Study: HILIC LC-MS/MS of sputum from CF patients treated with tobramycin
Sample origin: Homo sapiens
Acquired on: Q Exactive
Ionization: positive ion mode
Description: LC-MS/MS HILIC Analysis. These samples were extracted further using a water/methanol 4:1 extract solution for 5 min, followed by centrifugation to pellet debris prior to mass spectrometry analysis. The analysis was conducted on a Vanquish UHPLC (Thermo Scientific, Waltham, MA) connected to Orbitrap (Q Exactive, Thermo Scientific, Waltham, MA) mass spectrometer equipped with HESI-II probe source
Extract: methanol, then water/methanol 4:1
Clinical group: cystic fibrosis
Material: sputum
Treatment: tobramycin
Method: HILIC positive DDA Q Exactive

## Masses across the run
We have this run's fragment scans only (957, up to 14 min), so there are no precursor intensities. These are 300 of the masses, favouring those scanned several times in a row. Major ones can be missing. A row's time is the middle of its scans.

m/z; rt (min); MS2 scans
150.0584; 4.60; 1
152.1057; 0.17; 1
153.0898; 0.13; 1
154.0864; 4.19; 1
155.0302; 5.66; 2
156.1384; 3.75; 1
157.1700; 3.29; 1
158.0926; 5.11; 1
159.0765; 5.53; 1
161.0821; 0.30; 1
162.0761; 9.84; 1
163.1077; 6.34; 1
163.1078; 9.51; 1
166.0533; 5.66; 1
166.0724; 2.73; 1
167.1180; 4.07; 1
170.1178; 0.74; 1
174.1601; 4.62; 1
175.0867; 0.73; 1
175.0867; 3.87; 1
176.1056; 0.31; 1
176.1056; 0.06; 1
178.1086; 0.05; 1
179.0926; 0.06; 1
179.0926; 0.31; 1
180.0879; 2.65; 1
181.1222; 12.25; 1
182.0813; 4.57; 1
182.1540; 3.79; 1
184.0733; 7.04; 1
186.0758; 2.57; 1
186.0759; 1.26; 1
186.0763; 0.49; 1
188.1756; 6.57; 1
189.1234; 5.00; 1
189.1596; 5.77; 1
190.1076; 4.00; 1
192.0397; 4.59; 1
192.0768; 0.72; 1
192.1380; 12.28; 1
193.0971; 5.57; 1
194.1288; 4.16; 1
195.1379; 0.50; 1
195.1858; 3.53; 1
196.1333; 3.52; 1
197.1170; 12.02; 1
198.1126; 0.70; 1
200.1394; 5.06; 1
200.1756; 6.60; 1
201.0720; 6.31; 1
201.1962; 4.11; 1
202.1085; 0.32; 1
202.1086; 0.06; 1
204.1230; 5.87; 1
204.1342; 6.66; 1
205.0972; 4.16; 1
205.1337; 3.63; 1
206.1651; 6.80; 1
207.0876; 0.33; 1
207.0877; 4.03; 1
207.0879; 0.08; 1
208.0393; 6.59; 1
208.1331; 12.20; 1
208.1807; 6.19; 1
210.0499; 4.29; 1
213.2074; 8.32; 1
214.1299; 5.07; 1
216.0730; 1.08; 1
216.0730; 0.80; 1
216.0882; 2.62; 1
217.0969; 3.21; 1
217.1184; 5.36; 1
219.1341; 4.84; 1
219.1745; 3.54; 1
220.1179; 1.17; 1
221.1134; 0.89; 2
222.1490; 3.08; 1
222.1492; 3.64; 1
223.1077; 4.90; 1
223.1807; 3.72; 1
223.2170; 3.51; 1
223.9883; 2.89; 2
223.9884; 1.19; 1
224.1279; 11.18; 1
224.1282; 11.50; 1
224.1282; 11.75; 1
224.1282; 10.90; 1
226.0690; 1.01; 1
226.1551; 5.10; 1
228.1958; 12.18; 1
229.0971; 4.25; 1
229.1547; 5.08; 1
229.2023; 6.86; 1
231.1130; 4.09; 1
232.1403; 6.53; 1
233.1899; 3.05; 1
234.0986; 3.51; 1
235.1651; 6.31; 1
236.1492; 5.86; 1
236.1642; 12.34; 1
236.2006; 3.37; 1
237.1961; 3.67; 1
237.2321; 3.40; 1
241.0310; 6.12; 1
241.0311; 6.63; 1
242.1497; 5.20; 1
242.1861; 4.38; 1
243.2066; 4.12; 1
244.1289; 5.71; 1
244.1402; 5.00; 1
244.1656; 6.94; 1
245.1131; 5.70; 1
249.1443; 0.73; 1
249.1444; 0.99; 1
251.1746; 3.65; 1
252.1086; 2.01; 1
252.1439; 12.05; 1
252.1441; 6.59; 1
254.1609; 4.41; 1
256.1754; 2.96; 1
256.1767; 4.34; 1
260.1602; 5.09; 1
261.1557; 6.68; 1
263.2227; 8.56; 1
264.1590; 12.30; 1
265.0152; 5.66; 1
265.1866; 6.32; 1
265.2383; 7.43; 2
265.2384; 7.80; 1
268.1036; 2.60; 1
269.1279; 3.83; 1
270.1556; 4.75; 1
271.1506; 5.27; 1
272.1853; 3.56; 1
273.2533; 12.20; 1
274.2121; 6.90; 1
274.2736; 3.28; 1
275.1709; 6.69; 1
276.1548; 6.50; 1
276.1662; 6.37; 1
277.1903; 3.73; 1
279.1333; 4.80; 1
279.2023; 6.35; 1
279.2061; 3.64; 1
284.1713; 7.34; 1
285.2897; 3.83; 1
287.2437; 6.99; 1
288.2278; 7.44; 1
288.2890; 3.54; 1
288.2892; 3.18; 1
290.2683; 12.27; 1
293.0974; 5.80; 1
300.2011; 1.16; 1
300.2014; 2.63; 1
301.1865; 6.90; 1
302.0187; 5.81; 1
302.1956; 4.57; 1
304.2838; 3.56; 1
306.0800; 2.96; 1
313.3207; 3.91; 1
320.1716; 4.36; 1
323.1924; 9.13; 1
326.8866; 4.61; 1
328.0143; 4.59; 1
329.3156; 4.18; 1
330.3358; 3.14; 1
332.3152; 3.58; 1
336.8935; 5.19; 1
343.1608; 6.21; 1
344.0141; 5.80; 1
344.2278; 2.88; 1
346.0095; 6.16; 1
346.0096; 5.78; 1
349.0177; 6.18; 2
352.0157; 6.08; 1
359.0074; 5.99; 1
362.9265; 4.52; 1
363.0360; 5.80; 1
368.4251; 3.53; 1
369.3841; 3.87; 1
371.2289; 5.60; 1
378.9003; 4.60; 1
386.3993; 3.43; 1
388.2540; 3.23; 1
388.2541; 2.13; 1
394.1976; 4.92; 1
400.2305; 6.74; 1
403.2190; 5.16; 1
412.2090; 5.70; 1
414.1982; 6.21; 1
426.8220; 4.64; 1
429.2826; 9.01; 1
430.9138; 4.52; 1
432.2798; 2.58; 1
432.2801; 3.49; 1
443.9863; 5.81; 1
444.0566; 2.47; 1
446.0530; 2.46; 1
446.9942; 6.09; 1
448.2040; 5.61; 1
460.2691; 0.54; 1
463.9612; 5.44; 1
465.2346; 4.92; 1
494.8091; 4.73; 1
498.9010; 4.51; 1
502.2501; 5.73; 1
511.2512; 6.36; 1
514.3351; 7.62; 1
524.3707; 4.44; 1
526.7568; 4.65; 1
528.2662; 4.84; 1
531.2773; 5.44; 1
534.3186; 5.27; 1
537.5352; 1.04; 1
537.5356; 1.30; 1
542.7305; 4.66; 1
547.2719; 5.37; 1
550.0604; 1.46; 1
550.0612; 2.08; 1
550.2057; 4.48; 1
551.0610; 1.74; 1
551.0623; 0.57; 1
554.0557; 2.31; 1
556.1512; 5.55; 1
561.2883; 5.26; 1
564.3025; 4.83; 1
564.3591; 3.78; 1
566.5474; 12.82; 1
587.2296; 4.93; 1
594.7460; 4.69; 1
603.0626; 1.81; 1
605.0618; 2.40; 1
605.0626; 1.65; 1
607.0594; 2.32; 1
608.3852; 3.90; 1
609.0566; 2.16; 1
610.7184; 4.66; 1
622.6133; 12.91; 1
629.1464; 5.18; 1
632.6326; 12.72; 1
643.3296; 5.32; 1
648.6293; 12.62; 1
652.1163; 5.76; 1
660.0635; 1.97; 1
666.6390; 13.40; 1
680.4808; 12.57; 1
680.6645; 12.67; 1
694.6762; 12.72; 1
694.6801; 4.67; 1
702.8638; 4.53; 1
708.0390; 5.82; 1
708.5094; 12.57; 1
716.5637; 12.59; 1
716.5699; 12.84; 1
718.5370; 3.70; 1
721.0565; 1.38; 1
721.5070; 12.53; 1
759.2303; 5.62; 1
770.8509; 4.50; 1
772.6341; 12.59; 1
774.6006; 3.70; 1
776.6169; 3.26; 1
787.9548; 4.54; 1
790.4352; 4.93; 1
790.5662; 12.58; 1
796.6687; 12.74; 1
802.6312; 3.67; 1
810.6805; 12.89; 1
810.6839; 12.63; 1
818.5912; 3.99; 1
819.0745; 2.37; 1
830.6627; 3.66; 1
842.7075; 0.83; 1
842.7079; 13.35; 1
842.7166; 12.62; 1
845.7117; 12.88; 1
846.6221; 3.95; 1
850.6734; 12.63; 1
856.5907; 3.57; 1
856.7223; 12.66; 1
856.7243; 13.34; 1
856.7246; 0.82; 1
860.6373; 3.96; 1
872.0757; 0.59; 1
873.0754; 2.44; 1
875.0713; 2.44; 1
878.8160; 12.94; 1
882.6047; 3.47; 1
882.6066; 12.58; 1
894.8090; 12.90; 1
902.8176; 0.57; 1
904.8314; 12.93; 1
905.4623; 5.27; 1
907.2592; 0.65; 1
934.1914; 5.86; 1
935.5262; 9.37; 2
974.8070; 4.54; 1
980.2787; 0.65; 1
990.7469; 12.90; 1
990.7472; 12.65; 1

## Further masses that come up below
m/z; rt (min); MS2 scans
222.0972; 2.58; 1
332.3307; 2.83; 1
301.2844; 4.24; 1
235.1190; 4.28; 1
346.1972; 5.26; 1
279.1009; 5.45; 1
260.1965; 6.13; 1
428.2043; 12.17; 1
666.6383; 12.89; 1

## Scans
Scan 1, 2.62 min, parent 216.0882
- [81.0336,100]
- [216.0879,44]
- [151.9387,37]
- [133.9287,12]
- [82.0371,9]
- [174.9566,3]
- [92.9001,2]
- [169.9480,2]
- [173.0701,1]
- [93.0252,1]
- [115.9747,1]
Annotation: Likely kinetin, c1coc(CNc2[nH]cnc3ncnc2-3)c1 or a close isomer (C10H9N5O, [M+H]+). (p = 0.80).
Chance of each structure for C10H9N5O [M+H]+: kinetin, c1coc(CNc2[nH]cnc3ncnc2-3)c1 (38%) | N-(furan-2-ylmethyl)-1H-pyrazolo[5,4-d]pyrimidin-4-amine, c1coc(CN=c2ncnc3[nH][nH]cc2-3)c1 (4%) | 3-(furan-2-ylmethyl)-7H-purin-6-imine, N=c1ncn(Cc2ccco2)c2nc[nH]c12 (4%) | not listed (54%)
Peak formulas, by exact mass: 81.0336 = C5H5O+ | 216.0879 = C10H10N5O+ precursor

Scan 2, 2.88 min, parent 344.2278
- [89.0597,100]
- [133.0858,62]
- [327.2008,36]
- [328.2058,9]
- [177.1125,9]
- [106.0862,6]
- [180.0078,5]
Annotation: Tentatively heptaethylene glycol, OCCOCCOCCOCCOCCOCCOCCO (C14H30O8, [M+NH4]+). (p = 0.66). Likely class: Organooxygen compounds.
Chance of each structure for C14H30O8 [M+NH4]+: heptaethylene glycol, OCCOCCOCCOCCOCCOCCOCCO (66%) | not listed (34%)
Peak formulas, by exact mass: 89.0597 = C4H9O2+ | 133.0858 = C6H13O3+ | 177.1125 = C8H17O4+ | 327.2008 = C14H31O8+ (loss of NH3)

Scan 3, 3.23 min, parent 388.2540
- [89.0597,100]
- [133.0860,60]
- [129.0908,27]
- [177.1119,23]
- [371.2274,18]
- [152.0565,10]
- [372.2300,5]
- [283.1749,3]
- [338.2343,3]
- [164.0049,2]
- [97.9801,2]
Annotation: Likely Octaethylene glycol, OCCOCCOCCOCCOCCOCCOCCOCCO or a close isomer (C16H34O9, [M+NH4]+). (p = 0.89). Likely class: Organooxygen compounds.
Chance of each structure for C16H34O9 [M+NH4]+: Octaethylene glycol, OCCOCCOCCOCCOCCOCCOCCOCCO (47%) | not listed (53%)
Peak formulas, by exact mass: 89.0597 = C4H9O2+ | 129.0908 = C7H13O2+ | 133.0860 = C6H13O3+ | 177.1119 = C8H17O4+ | 371.2274 = C16H35O9+ (loss of NH3)

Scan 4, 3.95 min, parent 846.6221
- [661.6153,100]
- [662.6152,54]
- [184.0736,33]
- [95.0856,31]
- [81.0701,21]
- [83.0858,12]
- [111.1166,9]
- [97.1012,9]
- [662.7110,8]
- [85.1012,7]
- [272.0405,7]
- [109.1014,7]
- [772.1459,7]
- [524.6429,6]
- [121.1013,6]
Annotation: Level 3: PS 40:1 | C46H88NO10P | [M+H]+.
Peak formulas, by exact mass: 81.0701 = C6H9+ | 83.0858 = C6H11+ | 85.1012 = C6H13+ | 95.0856 = C7H11+ | 97.1012 = C7H13+ | 109.1014 = C8H13+ | 111.1166 = C8H15+ | 121.1013 = C9H13+ | 661.6153 = C43H81O4+

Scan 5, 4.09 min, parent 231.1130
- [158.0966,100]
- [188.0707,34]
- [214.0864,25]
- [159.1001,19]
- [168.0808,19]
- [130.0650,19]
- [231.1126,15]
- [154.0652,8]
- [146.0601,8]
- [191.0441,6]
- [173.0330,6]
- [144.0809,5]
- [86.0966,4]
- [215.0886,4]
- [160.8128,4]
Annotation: C13H14N2O2, seen as [M+H]+. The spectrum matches Tetrahydroharman-3-carboxylic acid, CC1NC(C(=O)O)Cc2c1[nH]c1ccccc21 (MSI level 2). (Alkaloids and derivatives / Harmala alkaloids).
Peak formulas, by exact mass: 130.0650 = C9H8N+ indolylmethyl (quinolinium) | 144.0809 = C10H10N+ (loss of C3H5NO2) | 146.0601 = C9H8NO+ (loss of C4H7NO) | 154.0652 = C11H8N+ (loss of C2H7NO2) | 158.0966 = C11H12N+ (loss of C2H3NO2) | 168.0808 = C12H10N+ (loss of CH5NO2) | 188.0707 = C11H10NO2+ (loss of C2H5N) | 214.0864 = C13H12NO2+ (loss of NH3) | 231.1126 = C13H15N2O2+ precursor

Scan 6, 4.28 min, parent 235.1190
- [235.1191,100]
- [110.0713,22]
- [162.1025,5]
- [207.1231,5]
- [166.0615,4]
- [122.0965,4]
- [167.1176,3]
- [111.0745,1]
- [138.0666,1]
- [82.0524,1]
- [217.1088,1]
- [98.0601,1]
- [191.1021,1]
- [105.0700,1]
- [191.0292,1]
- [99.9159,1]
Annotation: Level 3: C11H14N4O2 | [M+H]+ | Cyclo(his-pro) or isomer | O=C1NC(Cc2cnc[nH]2)C(=O)N2CCCC12.
Peak formulas, by exact mass: 110.0713 = C5H8N3+ | 138.0666 = C6H8N3O+ (loss of C5H7NO) | 162.1025 = C9H12N3+ (loss of C2H3NO2) | 166.0615 = C7H8N3O2+ (loss of C4H7N) | 207.1231 = C10H15N4O+ (loss of CO) | 217.1088 = C11H13N4O+ (loss of H2O) | 235.1191 = C11H15N4O2+ precursor

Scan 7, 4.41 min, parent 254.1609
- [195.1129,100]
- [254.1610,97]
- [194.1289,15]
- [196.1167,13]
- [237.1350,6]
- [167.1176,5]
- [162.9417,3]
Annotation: Tentatively Verpacamide A, NC(N)=NCCCC1NC(=O)C2CCCN2C1=O or a related isomer (C11H19N5O2, [M+H]+). (p = 0.59). Likely class: Carboxylic acids and derivatives.
Peak formulas, by exact mass: 167.1176 = C9H15N2O+ (loss of C2H5N3O) | 194.1289 = C10H16N3O+ (loss of CH4N2O) | 195.1129 = C10H15N2O2+ (loss of CH5N3) | 237.1350 = C11H17N4O2+ (loss of NH3) | 254.1610 = C11H20N5O2+ precursor

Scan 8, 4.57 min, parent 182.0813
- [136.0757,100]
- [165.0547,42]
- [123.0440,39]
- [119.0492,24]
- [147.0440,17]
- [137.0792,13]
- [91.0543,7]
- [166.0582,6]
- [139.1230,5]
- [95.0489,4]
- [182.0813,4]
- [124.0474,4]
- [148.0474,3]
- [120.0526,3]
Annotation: Putatively Tyrosine (C9H11NO3, [M+H]+): NC(Cc1ccc(O)cc1)C(=O)O.
Peak formulas, by exact mass: 91.0543 = C7H7+ (loss of C2H5NO3) | 95.0489 = C6H7O+ (loss of C3H5NO2) | 119.0492 = C8H7O+ (loss of CH5NO2) | 123.0440 = C7H7O2+ (loss of C2H5NO) | 136.0757 = C8H10NO+ (loss of CH2O2) | 147.0440 = C9H7O2+ (loss of H2O + NH3) | 165.0547 = C9H9O3+ (loss of NH3) | 182.0813 = C9H12NO3+ precursor

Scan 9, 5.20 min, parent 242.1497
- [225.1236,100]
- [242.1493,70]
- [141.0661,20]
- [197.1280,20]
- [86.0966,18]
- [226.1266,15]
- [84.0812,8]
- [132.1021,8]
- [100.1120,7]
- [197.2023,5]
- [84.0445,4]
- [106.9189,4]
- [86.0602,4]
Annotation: Tentatively CC(C)CC1NC(=O)C(CCC(N)=O)NC1=O or a related isomer (C11H19N3O3, [M+H]+). (p = 0.69). Likely class: Carboxylic acids and derivatives.
Peak formulas, by exact mass: 84.0445 = C4H6NO+ | 84.0812 = C5H10N+ | 86.0966 = C5H12N+ | 100.1120 = C6H14N+ | 132.1021 = C6H14NO2+ | 141.0661 = C6H9N2O2+ | 197.1280 = C10H17N2O2+ (loss of CH3NO) | 225.1236 = C11H17N2O3+ (loss of NH3) | 242.1493 = C11H20N3O3+ precursor

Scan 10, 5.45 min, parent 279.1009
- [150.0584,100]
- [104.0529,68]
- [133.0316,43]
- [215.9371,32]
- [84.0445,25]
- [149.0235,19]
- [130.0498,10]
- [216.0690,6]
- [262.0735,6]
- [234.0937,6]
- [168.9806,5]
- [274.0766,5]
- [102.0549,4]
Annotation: [M+H]+ of C10H18N2O5S. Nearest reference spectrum gamma-Glutamylmethionine, CSCCC(N=C(O)CCC(N)C(=O)O)C(=O)O; the fit is partial, so an isomer is as likely.
Peak formulas, by exact mass: 84.0445 = C4H6NO+ | 102.0549 = C4H8NO2+ | 104.0529 = C4H10NS+ | 130.0498 = C5H8NO3+ | 133.0316 = C5H9O2S+ | 150.0584 = C5H12NO2S+ | 216.0690 = C9H14NO3S+ (loss of CH5NO2) | 262.0735 = C10H16NO5S+ (loss of NH3)

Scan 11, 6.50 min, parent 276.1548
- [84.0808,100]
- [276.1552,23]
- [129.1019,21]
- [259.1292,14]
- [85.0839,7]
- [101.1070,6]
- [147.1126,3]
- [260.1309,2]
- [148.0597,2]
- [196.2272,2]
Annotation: Tentatively lysylglutamic acid, NCCCCC(N)C(=O)NC(CCC(=O)O)C(=O)O or a related isomer (C11H21N3O5, [M+H]+). (p = 0.52). Likely class: Carboxylic acids and derivatives.
Peak formulas, by exact mass: 84.0808 = C5H10N+ | 101.1070 = C5H13N2+ | 129.1019 = C6H13N2O+ | 259.1292 = C11H19N2O5+ (loss of NH3) | 276.1552 = C11H22N3O5+ precursor

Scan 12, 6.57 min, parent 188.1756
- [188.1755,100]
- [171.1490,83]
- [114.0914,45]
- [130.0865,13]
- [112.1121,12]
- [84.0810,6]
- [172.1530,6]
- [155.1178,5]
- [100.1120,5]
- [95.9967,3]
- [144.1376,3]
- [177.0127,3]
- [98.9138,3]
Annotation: Likely N8-Acetylspermidine, CC(=O)NCCCCNCCCN (C9H21N3O, [M+H]+). (p = 0.79). Likely class: Carboximidic acids and derivatives.
Chance of each structure for C9H21N3O [M+H]+: N8-Acetylspermidine, CC(=O)NCCCCNCCCN (79%) | not listed (21%)
Peak formulas, by exact mass: 84.0810 = C5H10N+ | 100.1120 = C6H14N+ (loss of C3H8N2O) | 112.1121 = C7H14N+ (loss of C2H8N2O) | 114.0914 = C6H12NO+ (loss of C3H10N2) | 171.1490 = C9H19N2O+ (loss of NH3) | 188.1755 = C9H22N3O+ precursor

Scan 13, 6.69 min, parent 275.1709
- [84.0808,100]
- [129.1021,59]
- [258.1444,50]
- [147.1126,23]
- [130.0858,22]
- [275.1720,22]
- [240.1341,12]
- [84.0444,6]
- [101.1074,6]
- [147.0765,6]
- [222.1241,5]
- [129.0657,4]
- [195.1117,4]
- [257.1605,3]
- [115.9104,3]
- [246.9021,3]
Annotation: Tentatively Lys-Gln, NCCCCC(N)C(=O)NC(CCC(N)=O)C(=O)O or a related isomer (C11H22N4O4, [M+H]+). (p = 0.57). Likely class: Carboxylic acids and derivatives.
Peak formulas, by exact mass: 84.0444 = C4H6NO+ | 84.0808 = C5H10N+ | 101.1074 = C5H13N2+ | 129.0657 = C5H9N2O2+ | 129.1021 = C6H13N2O+ | 130.0858 = C6H12NO2+ | 147.0765 = C5H11N2O3+ | 147.1126 = C6H15N2O2+ | 222.1241 = C11H16N3O2+ (loss of 2 H2O + NH3) | 240.1341 = C11H18N3O3+ (loss of H2O + NH3) | 258.1444 = C11H20N3O4+ (loss of NH3) | 275.1720 = C11H23N4O4+ precursor

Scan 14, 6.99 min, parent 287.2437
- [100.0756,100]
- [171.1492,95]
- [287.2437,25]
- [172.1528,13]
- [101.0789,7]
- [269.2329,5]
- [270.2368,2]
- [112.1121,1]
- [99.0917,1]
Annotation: Likely N1,N12-Diacetylspermine, CC(=O)NCCCNCCCCNCCCNC(C)=O (C14H30N4O2, [M+H]+). (p = 0.73). Likely class: Carboximidic acids and derivatives.
Chance of each structure for C14H30N4O2 [M+H]+: N1,N12-Diacetylspermine, CC(=O)NCCCNCCCCNCCCNC(C)=O (73%) | not listed (27%)
Peak formulas, by exact mass: 100.0756 = C5H10NO+ | 171.1492 = C9H19N2O+ | 269.2329 = C14H29N4O+ (loss of H2O) | 287.2437 = C14H31N4O2+ precursor

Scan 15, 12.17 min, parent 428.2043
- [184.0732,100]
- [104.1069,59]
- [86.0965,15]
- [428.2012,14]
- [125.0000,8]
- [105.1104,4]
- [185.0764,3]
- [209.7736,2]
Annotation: Lipid LPC 9:1;O2 (C17H34NO9P, [M+H]+); chains and positions are not fixed. (p = 0.96).
Peak formulas, by exact mass: 86.0965 = C5H12N+ | 104.1069 = C5H14NO+ | 125.0000 = C2H6O4P+ | 184.0732 = C5H15NO4P+ | 428.2012 = C17H35NO9P+ precursor

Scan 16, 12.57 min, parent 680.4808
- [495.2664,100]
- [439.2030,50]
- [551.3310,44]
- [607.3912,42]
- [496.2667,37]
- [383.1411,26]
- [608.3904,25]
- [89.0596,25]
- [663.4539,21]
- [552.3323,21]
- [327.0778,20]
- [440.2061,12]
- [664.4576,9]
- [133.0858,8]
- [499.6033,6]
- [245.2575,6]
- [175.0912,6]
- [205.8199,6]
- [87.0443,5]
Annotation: Tentatively Tris(2,4-di-tert-butylphenyl)phosphate, CC(C)(C)c1ccc(OP(=O)(Oc2ccc(C(C)(C)C)cc2C(C)(C)C)Oc2ccc(C(C)(C)C)cc2C(C)(C)C)c(C(C)(C)C)c1 (C42H63O4P, [M+NH4]+). (p = 0.67). Likely class: Organic phosphoric acids and derivatives.
Chance of each structure for C42H63O4P [M+NH4]+: Tris(2,4-di-tert-butylphenyl)phosphate, CC(C)(C)c1ccc(OP(=O)(Oc2ccc(C(C)(C)C)cc2C(C)(C)C)Oc2ccc(C(C)(C)C)cc2C(C)(C)C)c(C(C)(C)C)c1 (67%) | not listed (33%)
Peak formulas, by exact mass: 327.0778 = C18H16O4P+ | 383.1411 = C22H24O4P+ | 439.2030 = C26H32O4P+ | 495.2664 = C30H40O4P+ | 551.3310 = C34H48O4P+ | 607.3912 = C38H56O4P+ (loss of C4H11N) | 663.4539 = C42H64O4P+ (loss of NH3)

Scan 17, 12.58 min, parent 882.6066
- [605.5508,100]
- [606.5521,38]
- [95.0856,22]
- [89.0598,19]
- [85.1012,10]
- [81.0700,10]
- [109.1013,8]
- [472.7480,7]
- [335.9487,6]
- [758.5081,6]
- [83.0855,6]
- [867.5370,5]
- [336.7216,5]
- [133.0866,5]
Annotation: Level 3: PI 36:1 | C45H85O13P | [M+NH4]+. Only the total of carbons and double bonds is known.
Peak formulas, by exact mass: 81.0700 = C6H9+ | 83.0855 = C6H11+ | 85.1012 = C6H13+ | 95.0856 = C7H11+ | 109.1013 = C8H13+ | 605.5508 = C39H73O4+

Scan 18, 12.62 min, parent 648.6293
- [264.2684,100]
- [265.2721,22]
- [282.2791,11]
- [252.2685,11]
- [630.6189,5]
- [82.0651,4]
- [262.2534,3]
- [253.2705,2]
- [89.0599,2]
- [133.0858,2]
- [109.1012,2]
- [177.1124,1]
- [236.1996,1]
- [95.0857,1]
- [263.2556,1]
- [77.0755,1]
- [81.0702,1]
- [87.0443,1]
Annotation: The fragments point to ceramide: Cer 18:1;O2/24:1, C42H81NO3, [M+H]+.
Peak formulas, by exact mass: 82.0651 = C5H8N+ | 252.2685 = C17H34N+ | 264.2684 = C18H34N+ | 282.2791 = C18H36NO+ | 630.6189 = C42H80NO2+ (loss of H2O)

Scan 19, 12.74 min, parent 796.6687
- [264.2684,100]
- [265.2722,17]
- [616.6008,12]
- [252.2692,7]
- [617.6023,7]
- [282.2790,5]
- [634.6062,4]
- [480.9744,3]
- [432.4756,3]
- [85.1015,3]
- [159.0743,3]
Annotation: Fragments are those of a hexosylceramide. Mass fits HexCer 18:1;O2/23:1, C47H89NO8, as [M+H]+. Double-bond positions are not determined.
Peak formulas, by exact mass: 252.2692 = C17H34N+ | 264.2684 = C18H34N+ | 282.2790 = C18H36NO+ | 616.6008 = C41H78NO2+ | 617.6023 = C45H77+

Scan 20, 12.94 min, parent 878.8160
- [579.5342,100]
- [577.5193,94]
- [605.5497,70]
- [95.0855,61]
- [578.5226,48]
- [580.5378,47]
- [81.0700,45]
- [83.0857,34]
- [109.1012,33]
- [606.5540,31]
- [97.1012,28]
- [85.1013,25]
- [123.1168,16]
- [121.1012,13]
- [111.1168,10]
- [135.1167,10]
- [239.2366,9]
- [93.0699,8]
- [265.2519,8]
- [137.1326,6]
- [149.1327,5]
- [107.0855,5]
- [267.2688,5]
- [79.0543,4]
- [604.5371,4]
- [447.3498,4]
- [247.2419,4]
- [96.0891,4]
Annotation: Lipid: TG 52:1 (C55H104O6, [M+NH4]+). Only the total of carbons and double bonds is known.
Peak formulas, by exact mass: 79.0543 = C6H7+ | 81.0700 = C6H9+ | 83.0857 = C6H11+ | 85.1013 = C6H13+ | 93.0699 = C7H9+ | 95.0855 = C7H11+ | 97.1012 = C7H13+ | 107.0855 = C8H11+ | 109.1012 = C8H13+ | 111.1168 = C8H15+ | 121.1012 = C9H13+ | 123.1168 = C9H15+ | 135.1167 = C10H15+ | 137.1326 = C10H17+ | 149.1327 = C11H17+ | 239.2366 = C16H31O+ | 247.2419 = C18H31+ | 265.2519 = C18H33O+ | 267.2688 = C18H35O+ | 577.5193 = C37H69O4+ | 579.5342 = C37H71O4+ | 605.5497 = C39H73O4+

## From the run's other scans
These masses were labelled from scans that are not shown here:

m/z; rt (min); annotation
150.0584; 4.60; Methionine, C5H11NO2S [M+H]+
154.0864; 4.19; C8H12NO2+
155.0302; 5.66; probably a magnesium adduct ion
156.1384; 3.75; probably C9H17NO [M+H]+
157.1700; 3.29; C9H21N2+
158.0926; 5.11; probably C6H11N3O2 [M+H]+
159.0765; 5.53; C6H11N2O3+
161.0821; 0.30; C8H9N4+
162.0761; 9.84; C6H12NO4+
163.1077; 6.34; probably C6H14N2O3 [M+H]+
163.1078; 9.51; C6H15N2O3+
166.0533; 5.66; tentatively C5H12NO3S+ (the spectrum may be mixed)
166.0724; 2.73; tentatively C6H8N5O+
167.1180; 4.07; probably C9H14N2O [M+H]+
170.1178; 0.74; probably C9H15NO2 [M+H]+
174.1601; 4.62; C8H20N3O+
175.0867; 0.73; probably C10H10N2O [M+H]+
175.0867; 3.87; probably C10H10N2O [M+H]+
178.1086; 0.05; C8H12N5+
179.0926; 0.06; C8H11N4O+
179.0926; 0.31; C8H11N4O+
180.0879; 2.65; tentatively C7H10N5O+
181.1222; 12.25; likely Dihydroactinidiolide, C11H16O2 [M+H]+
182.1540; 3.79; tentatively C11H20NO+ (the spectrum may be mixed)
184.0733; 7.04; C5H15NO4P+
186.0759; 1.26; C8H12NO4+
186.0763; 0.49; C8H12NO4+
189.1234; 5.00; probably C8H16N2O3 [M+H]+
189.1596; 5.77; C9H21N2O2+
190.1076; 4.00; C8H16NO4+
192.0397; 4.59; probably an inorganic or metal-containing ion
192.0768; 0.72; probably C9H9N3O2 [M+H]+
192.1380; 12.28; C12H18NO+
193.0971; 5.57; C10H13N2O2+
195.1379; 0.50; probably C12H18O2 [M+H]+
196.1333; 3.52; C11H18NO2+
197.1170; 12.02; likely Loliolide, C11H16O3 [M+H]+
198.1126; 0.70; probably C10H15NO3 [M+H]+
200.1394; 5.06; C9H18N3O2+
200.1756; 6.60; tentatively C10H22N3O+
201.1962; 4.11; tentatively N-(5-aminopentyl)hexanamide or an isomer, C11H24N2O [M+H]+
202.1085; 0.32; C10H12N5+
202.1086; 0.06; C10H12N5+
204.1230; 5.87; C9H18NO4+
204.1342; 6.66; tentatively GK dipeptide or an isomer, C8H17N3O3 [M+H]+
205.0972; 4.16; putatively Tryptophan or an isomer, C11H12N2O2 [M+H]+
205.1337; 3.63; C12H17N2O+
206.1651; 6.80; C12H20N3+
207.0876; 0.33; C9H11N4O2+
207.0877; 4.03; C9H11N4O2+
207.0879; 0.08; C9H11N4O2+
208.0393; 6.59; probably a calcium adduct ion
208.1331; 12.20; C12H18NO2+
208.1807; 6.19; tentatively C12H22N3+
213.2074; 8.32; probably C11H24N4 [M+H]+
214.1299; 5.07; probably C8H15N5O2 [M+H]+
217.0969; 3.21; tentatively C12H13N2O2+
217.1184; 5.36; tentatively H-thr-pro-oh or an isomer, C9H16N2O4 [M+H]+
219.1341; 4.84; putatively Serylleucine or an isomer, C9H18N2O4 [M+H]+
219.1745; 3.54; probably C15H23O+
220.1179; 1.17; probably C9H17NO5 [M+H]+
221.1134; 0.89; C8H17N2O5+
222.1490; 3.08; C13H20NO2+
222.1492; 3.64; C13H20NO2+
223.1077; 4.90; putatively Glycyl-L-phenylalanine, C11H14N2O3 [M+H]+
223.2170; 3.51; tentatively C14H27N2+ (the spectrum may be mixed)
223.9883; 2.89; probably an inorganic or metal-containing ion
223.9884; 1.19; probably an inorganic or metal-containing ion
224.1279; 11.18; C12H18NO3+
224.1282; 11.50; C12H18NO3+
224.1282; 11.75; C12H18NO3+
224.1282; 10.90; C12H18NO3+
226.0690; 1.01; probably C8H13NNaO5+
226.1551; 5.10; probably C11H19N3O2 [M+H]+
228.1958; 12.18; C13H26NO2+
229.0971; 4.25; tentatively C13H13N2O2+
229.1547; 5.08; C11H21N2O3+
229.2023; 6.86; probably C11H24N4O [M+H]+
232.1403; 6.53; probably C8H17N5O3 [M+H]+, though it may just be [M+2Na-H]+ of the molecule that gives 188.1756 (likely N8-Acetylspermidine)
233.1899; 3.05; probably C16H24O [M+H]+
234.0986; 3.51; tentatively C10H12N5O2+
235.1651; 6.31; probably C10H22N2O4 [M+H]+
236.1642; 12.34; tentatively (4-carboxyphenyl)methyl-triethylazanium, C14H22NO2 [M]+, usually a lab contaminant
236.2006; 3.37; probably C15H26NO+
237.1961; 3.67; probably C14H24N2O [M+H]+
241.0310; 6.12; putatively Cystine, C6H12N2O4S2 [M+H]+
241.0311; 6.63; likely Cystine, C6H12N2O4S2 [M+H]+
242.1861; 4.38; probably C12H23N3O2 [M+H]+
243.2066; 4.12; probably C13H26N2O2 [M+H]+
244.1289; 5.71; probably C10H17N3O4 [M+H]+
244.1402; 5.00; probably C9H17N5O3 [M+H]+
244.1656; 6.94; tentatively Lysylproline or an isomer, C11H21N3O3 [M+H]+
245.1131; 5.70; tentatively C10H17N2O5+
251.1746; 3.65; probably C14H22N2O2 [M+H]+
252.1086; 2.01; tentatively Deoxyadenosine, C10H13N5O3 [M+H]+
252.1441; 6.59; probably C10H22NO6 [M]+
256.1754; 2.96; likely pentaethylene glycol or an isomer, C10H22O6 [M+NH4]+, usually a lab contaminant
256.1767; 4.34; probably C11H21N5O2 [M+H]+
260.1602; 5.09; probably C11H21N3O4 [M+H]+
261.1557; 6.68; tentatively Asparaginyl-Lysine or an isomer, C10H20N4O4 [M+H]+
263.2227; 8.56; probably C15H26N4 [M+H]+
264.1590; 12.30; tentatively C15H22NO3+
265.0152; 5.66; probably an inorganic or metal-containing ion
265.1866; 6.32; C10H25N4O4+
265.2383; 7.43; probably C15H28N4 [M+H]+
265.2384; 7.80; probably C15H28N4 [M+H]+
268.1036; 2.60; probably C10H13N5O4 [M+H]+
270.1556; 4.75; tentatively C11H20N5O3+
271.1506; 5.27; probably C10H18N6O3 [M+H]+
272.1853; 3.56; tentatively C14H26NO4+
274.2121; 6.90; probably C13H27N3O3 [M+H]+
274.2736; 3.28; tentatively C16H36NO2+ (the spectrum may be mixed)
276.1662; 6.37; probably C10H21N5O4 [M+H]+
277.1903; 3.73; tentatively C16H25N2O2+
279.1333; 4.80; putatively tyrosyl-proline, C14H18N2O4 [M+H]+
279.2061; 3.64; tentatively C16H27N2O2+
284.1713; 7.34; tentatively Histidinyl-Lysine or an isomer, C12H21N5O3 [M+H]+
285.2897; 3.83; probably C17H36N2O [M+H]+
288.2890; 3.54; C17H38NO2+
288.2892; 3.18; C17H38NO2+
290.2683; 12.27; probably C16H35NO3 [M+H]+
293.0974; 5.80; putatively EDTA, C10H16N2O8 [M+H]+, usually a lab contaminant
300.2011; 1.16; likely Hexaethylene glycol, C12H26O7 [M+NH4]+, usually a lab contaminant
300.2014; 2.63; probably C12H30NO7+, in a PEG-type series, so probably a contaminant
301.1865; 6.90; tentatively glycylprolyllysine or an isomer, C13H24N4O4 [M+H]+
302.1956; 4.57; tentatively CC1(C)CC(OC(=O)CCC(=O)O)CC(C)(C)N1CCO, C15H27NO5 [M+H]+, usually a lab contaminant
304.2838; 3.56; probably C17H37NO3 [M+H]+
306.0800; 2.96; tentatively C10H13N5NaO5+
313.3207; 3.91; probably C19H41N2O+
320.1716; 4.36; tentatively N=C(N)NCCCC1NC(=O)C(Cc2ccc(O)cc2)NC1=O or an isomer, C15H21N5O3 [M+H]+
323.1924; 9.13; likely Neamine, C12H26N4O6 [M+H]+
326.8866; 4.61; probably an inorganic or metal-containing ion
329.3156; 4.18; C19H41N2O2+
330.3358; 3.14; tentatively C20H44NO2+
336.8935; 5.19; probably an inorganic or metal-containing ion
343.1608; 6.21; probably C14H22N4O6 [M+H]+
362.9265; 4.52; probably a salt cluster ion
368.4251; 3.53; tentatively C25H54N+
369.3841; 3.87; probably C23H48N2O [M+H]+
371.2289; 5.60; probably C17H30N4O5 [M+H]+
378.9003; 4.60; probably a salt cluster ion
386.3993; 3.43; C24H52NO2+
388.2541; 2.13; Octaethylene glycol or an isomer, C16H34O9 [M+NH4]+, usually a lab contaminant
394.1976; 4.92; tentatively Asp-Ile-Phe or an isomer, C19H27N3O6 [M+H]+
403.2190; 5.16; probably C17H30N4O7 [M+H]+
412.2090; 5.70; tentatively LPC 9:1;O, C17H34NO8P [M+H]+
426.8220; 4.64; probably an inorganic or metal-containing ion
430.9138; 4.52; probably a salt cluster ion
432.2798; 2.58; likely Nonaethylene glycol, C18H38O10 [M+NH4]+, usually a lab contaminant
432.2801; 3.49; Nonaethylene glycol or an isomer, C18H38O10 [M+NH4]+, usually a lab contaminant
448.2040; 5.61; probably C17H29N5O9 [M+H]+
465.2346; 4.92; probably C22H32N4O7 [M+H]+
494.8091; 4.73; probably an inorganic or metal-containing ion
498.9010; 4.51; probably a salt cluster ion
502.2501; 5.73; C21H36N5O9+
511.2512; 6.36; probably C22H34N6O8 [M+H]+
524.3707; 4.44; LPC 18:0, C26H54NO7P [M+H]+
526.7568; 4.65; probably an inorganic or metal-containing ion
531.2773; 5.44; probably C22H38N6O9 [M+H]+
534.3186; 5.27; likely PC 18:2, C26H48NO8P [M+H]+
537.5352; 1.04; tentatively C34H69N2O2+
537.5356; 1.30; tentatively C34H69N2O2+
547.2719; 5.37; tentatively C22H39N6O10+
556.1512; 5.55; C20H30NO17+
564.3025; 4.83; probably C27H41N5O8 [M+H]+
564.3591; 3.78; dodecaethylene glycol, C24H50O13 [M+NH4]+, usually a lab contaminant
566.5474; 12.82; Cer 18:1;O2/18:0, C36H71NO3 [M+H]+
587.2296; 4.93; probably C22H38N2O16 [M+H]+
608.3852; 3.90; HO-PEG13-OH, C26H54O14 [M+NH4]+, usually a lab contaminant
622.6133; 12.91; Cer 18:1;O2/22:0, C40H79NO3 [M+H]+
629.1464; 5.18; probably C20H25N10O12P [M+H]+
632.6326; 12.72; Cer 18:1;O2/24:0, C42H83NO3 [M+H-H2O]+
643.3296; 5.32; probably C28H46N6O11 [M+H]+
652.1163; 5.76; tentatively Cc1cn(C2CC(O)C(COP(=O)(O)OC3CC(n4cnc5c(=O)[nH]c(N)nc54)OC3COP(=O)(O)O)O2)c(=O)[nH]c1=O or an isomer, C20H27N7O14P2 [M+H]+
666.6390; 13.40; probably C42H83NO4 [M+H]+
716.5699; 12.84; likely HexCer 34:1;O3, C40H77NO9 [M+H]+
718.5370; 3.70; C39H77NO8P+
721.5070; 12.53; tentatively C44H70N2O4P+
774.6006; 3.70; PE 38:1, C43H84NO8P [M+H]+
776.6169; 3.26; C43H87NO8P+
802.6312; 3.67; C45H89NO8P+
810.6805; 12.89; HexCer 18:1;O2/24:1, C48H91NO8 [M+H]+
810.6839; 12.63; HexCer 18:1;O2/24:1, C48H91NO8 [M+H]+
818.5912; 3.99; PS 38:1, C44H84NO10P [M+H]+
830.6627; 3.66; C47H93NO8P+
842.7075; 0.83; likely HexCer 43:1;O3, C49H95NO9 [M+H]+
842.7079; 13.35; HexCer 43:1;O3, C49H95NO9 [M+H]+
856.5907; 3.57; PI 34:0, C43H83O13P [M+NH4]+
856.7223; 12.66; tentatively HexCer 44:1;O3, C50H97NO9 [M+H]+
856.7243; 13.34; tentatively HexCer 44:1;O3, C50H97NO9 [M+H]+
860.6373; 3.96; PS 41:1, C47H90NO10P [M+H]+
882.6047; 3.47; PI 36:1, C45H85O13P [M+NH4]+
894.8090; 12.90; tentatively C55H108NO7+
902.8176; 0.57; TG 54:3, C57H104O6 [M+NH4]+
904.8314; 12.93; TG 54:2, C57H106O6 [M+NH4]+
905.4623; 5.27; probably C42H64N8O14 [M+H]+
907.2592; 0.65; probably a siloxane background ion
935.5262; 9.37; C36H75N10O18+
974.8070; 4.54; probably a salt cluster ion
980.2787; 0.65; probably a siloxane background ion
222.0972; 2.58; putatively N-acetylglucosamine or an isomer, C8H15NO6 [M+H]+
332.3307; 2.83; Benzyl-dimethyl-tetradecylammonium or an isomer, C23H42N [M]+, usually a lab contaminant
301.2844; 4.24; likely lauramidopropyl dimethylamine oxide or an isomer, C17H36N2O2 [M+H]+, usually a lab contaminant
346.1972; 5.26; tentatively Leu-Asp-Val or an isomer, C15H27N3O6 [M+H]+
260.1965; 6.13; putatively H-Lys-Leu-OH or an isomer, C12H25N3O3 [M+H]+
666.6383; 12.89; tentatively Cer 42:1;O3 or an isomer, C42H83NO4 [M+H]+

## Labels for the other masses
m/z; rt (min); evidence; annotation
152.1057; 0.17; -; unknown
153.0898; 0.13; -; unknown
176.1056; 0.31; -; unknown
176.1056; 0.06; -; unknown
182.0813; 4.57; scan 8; putatively Tyrosine, C9H11NO3 [M+H]+
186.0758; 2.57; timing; probably [M+H-2H2O]+ of the molecule that gives 222.0972 (putatively N-acetylglucosamine or an isomer)
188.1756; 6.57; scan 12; likely N8-Acetylspermidine, C9H21N3O [M+H]+
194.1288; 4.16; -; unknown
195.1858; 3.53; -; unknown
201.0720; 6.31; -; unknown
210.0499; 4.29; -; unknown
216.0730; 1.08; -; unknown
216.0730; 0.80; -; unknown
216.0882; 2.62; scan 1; likely kinetin or an isomer, C10H9N5O [M+H]+
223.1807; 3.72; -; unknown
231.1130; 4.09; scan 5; putatively Tetrahydroharman-3-carboxylic acid, C13H14N2O2 [M+H]+
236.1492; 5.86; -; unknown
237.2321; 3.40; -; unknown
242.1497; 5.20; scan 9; tentatively CC(C)CC1NC(=O)C(CCC(N)=O)NC1=O or an isomer, C11H19N3O3 [M+H]+
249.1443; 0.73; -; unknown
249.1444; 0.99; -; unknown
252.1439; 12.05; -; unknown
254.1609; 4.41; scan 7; tentatively Verpacamide A or an isomer, C11H19N5O2 [M+H]+
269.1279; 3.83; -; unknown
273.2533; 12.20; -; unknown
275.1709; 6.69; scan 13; tentatively Lys-Gln or an isomer, C11H22N4O4 [M+H]+
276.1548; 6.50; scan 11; tentatively lysylglutamic acid or an isomer, C11H21N3O5 [M+H]+
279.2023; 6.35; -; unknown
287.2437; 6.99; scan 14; likely N1,N12-Diacetylspermine, C14H30N4O2 [M+H]+
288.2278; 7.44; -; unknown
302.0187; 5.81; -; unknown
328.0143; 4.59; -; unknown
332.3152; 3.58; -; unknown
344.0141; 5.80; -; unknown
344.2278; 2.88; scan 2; tentatively heptaethylene glycol, C14H30O8 [M+NH4]+, usually a lab contaminant
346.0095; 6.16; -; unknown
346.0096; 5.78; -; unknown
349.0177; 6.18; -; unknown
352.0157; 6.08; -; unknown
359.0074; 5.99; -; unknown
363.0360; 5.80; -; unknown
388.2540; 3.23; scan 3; likely Octaethylene glycol or an isomer, C16H34O9 [M+NH4]+, usually a lab contaminant
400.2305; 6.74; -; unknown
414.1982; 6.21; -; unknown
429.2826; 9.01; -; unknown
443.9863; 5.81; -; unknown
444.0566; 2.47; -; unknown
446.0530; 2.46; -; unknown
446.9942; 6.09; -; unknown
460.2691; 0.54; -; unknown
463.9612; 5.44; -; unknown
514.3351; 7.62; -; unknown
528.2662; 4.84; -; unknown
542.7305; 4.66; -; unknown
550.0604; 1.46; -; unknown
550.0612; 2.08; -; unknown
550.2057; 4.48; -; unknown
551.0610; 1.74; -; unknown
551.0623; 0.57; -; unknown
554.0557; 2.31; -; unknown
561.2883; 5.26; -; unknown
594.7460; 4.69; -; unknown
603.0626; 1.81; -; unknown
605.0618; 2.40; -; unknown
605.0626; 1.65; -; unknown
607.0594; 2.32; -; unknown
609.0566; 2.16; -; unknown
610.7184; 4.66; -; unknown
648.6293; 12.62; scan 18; Cer 18:1;O2/24:1, C42H81NO3 [M+H]+
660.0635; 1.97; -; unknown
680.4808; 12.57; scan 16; tentatively Tris(2,4-di-tert-butylphenyl)phosphate, C42H63O4P [M+NH4]+, usually a lab contaminant
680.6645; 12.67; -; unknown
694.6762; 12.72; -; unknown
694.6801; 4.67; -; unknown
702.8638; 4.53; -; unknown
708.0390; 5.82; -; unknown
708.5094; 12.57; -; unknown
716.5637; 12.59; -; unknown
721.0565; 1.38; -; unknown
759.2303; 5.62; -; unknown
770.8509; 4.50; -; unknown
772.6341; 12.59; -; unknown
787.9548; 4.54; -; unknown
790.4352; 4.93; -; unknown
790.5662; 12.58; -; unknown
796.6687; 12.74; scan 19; HexCer 18:1;O2/23:1, C47H89NO8 [M+H]+
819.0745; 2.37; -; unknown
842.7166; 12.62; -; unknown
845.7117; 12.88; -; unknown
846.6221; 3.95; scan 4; PS 40:1, C46H88NO10P [M+H]+
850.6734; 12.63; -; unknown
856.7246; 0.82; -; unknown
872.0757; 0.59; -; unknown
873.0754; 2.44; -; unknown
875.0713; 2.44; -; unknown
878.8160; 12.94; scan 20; TG 52:1, C55H104O6 [M+NH4]+
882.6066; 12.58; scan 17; PI 36:1, C45H85O13P [M+NH4]+
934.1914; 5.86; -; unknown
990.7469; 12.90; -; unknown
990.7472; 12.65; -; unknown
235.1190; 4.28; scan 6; tentatively Cyclo(his-pro) or an isomer, C11H14N4O2 [M+H]+
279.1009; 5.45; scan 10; tentatively gamma-Glutamylmethionine or an isomer, C10H18N2O5S [M+H]+
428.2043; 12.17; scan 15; LPC 9:1;O2, C17H34NO9P [M+H]+

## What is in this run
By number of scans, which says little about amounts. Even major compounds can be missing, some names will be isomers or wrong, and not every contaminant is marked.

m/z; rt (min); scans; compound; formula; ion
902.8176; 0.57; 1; TG 54:3; C57H104O6; [M+NH4]+
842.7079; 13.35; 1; HexCer 43:1;O3; C49H95NO9; [M+H]+
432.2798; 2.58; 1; likely Nonaethylene glycol, usually a lab contaminant; C18H38O10; [M+NH4]+
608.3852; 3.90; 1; HO-PEG13-OH, usually a lab contaminant; C26H54O14; [M+NH4]+
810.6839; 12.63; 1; HexCer 18:1;O2/24:1; C48H91NO8; [M+H]+
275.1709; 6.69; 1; tentatively Lys-Gln or an isomer; C11H22N4O4; [M+H]+
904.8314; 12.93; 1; TG 54:2; C57H106O6; [M+NH4]+
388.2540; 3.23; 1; likely Octaethylene glycol or an isomer, usually a lab contaminant; C16H34O9; [M+NH4]+
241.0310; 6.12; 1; putatively Cystine; C6H12N2O4S2; [M+H]+
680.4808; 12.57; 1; tentatively Tris(2,4-di-tert-butylphenyl)phosphate, usually a lab contaminant; C42H63O4P; [M+NH4]+
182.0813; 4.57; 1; putatively Tyrosine; C9H11NO3; [M+H]+
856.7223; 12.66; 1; tentatively HexCer 44:1;O3; C50H97NO9; [M+H]+
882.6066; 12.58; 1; PI 36:1; C45H85O13P; [M+NH4]+
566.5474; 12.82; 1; Cer 18:1;O2/18:0; C36H71NO3; [M+H]+
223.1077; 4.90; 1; putatively Glycyl-L-phenylalanine; C11H14N2O3; [M+H]+
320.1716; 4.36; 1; tentatively N=C(N)NCCCC1NC(=O)C(Cc2ccc(O)cc2)NC1=O or an isomer; C15H21N5O3; [M+H]+
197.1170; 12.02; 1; likely Loliolide; C11H16O3; [M+H]+
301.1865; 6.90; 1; tentatively glycylprolyllysine or an isomer; C13H24N4O4; [M+H]+
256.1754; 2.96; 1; likely pentaethylene glycol or an isomer, usually a lab contaminant; C10H22O6; [M+NH4]+
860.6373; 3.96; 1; PS 41:1; C47H90NO10P; [M+H]+
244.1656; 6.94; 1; tentatively Lysylproline or an isomer; C11H21N3O3; [M+H]+
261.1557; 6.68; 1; tentatively Asparaginyl-Lysine or an isomer; C10H20N4O4; [M+H]+
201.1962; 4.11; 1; tentatively N-(5-aminopentyl)hexanamide or an isomer; C11H24N2O; [M+H]+
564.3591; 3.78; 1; dodecaethylene glycol, usually a lab contaminant; C24H50O13; [M+NH4]+
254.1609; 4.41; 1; tentatively Verpacamide A or an isomer; C11H19N5O2; [M+H]+
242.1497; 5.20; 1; tentatively CC(C)CC1NC(=O)C(CCC(N)=O)NC1=O or an isomer; C11H19N3O3; [M+H]+
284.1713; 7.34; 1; tentatively Histidinyl-Lysine or an isomer; C12H21N5O3; [M+H]+
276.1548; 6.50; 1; tentatively lysylglutamic acid or an isomer; C11H21N3O5; [M+H]+
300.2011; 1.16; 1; likely Hexaethylene glycol, usually a lab contaminant; C12H26O7; [M+NH4]+
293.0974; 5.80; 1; putatively EDTA, usually a lab contaminant; C10H16N2O8; [M+H]+
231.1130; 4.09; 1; putatively Tetrahydroharman-3-carboxylic acid; C13H14N2O2; [M+H]+
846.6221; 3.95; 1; PS 40:1; C46H88NO10P; [M+H]+
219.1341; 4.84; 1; putatively Serylleucine or an isomer; C9H18N2O4; [M+H]+
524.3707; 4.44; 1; LPC 18:0; C26H54NO7P; [M+H]+
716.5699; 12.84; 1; likely HexCer 34:1;O3; C40H77NO9; [M+H]+
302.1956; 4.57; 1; tentatively CC1(C)CC(OC(=O)CCC(=O)O)CC(C)(C)N1CCO, usually a lab contaminant; C15H27NO5; [M+H]+
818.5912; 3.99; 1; PS 38:1; C44H84NO10P; [M+H]+
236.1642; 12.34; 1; tentatively (4-carboxyphenyl)methyl-triethylazanium, usually a lab contaminant; C14H22NO2; [M]+
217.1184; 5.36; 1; tentatively H-thr-pro-oh or an isomer; C9H16N2O4; [M+H]+
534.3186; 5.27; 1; likely PC 18:2; C26H48NO8P; [M+H]+
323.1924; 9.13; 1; likely Neamine; C12H26N4O6; [M+H]+
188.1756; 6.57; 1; likely N8-Acetylspermidine; C9H21N3O; [M+H]+
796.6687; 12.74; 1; HexCer 18:1;O2/23:1; C47H89NO8; [M+H]+
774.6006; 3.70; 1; PE 38:1; C43H84NO8P; [M+H]+
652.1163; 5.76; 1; tentatively Cc1cn(C2CC(O)C(COP(=O)(O)OC3CC(n4cnc5c(=O)[nH]c(N)nc54)OC3COP(=O)(O)O)O2)c(=O)[nH]c1=O or an isomer; C20H27N7O14P2; [M+H]+
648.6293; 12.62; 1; Cer 18:1;O2/24:1; C42H81NO3; [M+H]+
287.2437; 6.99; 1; likely N1,N12-Diacetylspermine; C14H30N4O2; [M+H]+
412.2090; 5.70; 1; tentatively LPC 9:1;O; C17H34NO8P; [M+H]+
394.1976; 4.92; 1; tentatively Asp-Ile-Phe or an isomer; C19H27N3O6; [M+H]+
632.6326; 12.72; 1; Cer 18:1;O2/24:0; C42H83NO3; [M+H-H2O]+
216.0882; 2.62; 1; likely kinetin or an isomer; C10H9N5O; [M+H]+
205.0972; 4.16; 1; putatively Tryptophan or an isomer; C11H12N2O2; [M+H]+
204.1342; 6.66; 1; tentatively GK dipeptide or an isomer; C8H17N3O3; [M+H]+
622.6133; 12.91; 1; Cer 18:1;O2/22:0; C40H79NO3; [M+H]+
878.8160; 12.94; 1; TG 52:1; C55H104O6; [M+NH4]+
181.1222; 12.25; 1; likely Dihydroactinidiolide; C11H16O2; [M+H]+
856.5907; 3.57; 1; PI 34:0; C43H83O13P; [M+NH4]+
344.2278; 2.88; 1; tentatively heptaethylene glycol, usually a lab contaminant; C14H30O8; [M+NH4]+
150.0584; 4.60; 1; Methionine; C5H11NO2S; [M+H]+
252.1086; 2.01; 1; tentatively Deoxyadenosine; C10H13N5O3; [M+H]+
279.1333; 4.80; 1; putatively tyrosyl-proline; C14H18N2O4; [M+H]+
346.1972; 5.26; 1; tentatively Leu-Asp-Val or an isomer; C15H27N3O6; [M+H]+
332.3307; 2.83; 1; Benzyl-dimethyl-tetradecylammonium or an isomer, usually a lab contaminant; C23H42N; [M]+
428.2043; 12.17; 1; LPC 9:1;O2; C17H34NO9P; [M+H]+
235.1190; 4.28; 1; tentatively Cyclo(his-pro) or an isomer; C11H14N4O2; [M+H]+
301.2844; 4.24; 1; likely lauramidopropyl dimethylamine oxide or an isomer, usually a lab contaminant; C17H36N2O2; [M+H]+
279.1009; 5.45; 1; tentatively gamma-Glutamylmethionine or an isomer; C10H18N2O5S; [M+H]+
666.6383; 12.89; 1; tentatively Cer 42:1;O3 or an isomer; C42H83NO4; [M+H]+
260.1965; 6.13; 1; putatively H-Lys-Leu-OH or an isomer; C12H25N3O3; [M+H]+
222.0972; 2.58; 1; putatively N-acetylglucosamine or an isomer; C8H15NO6; [M+H]+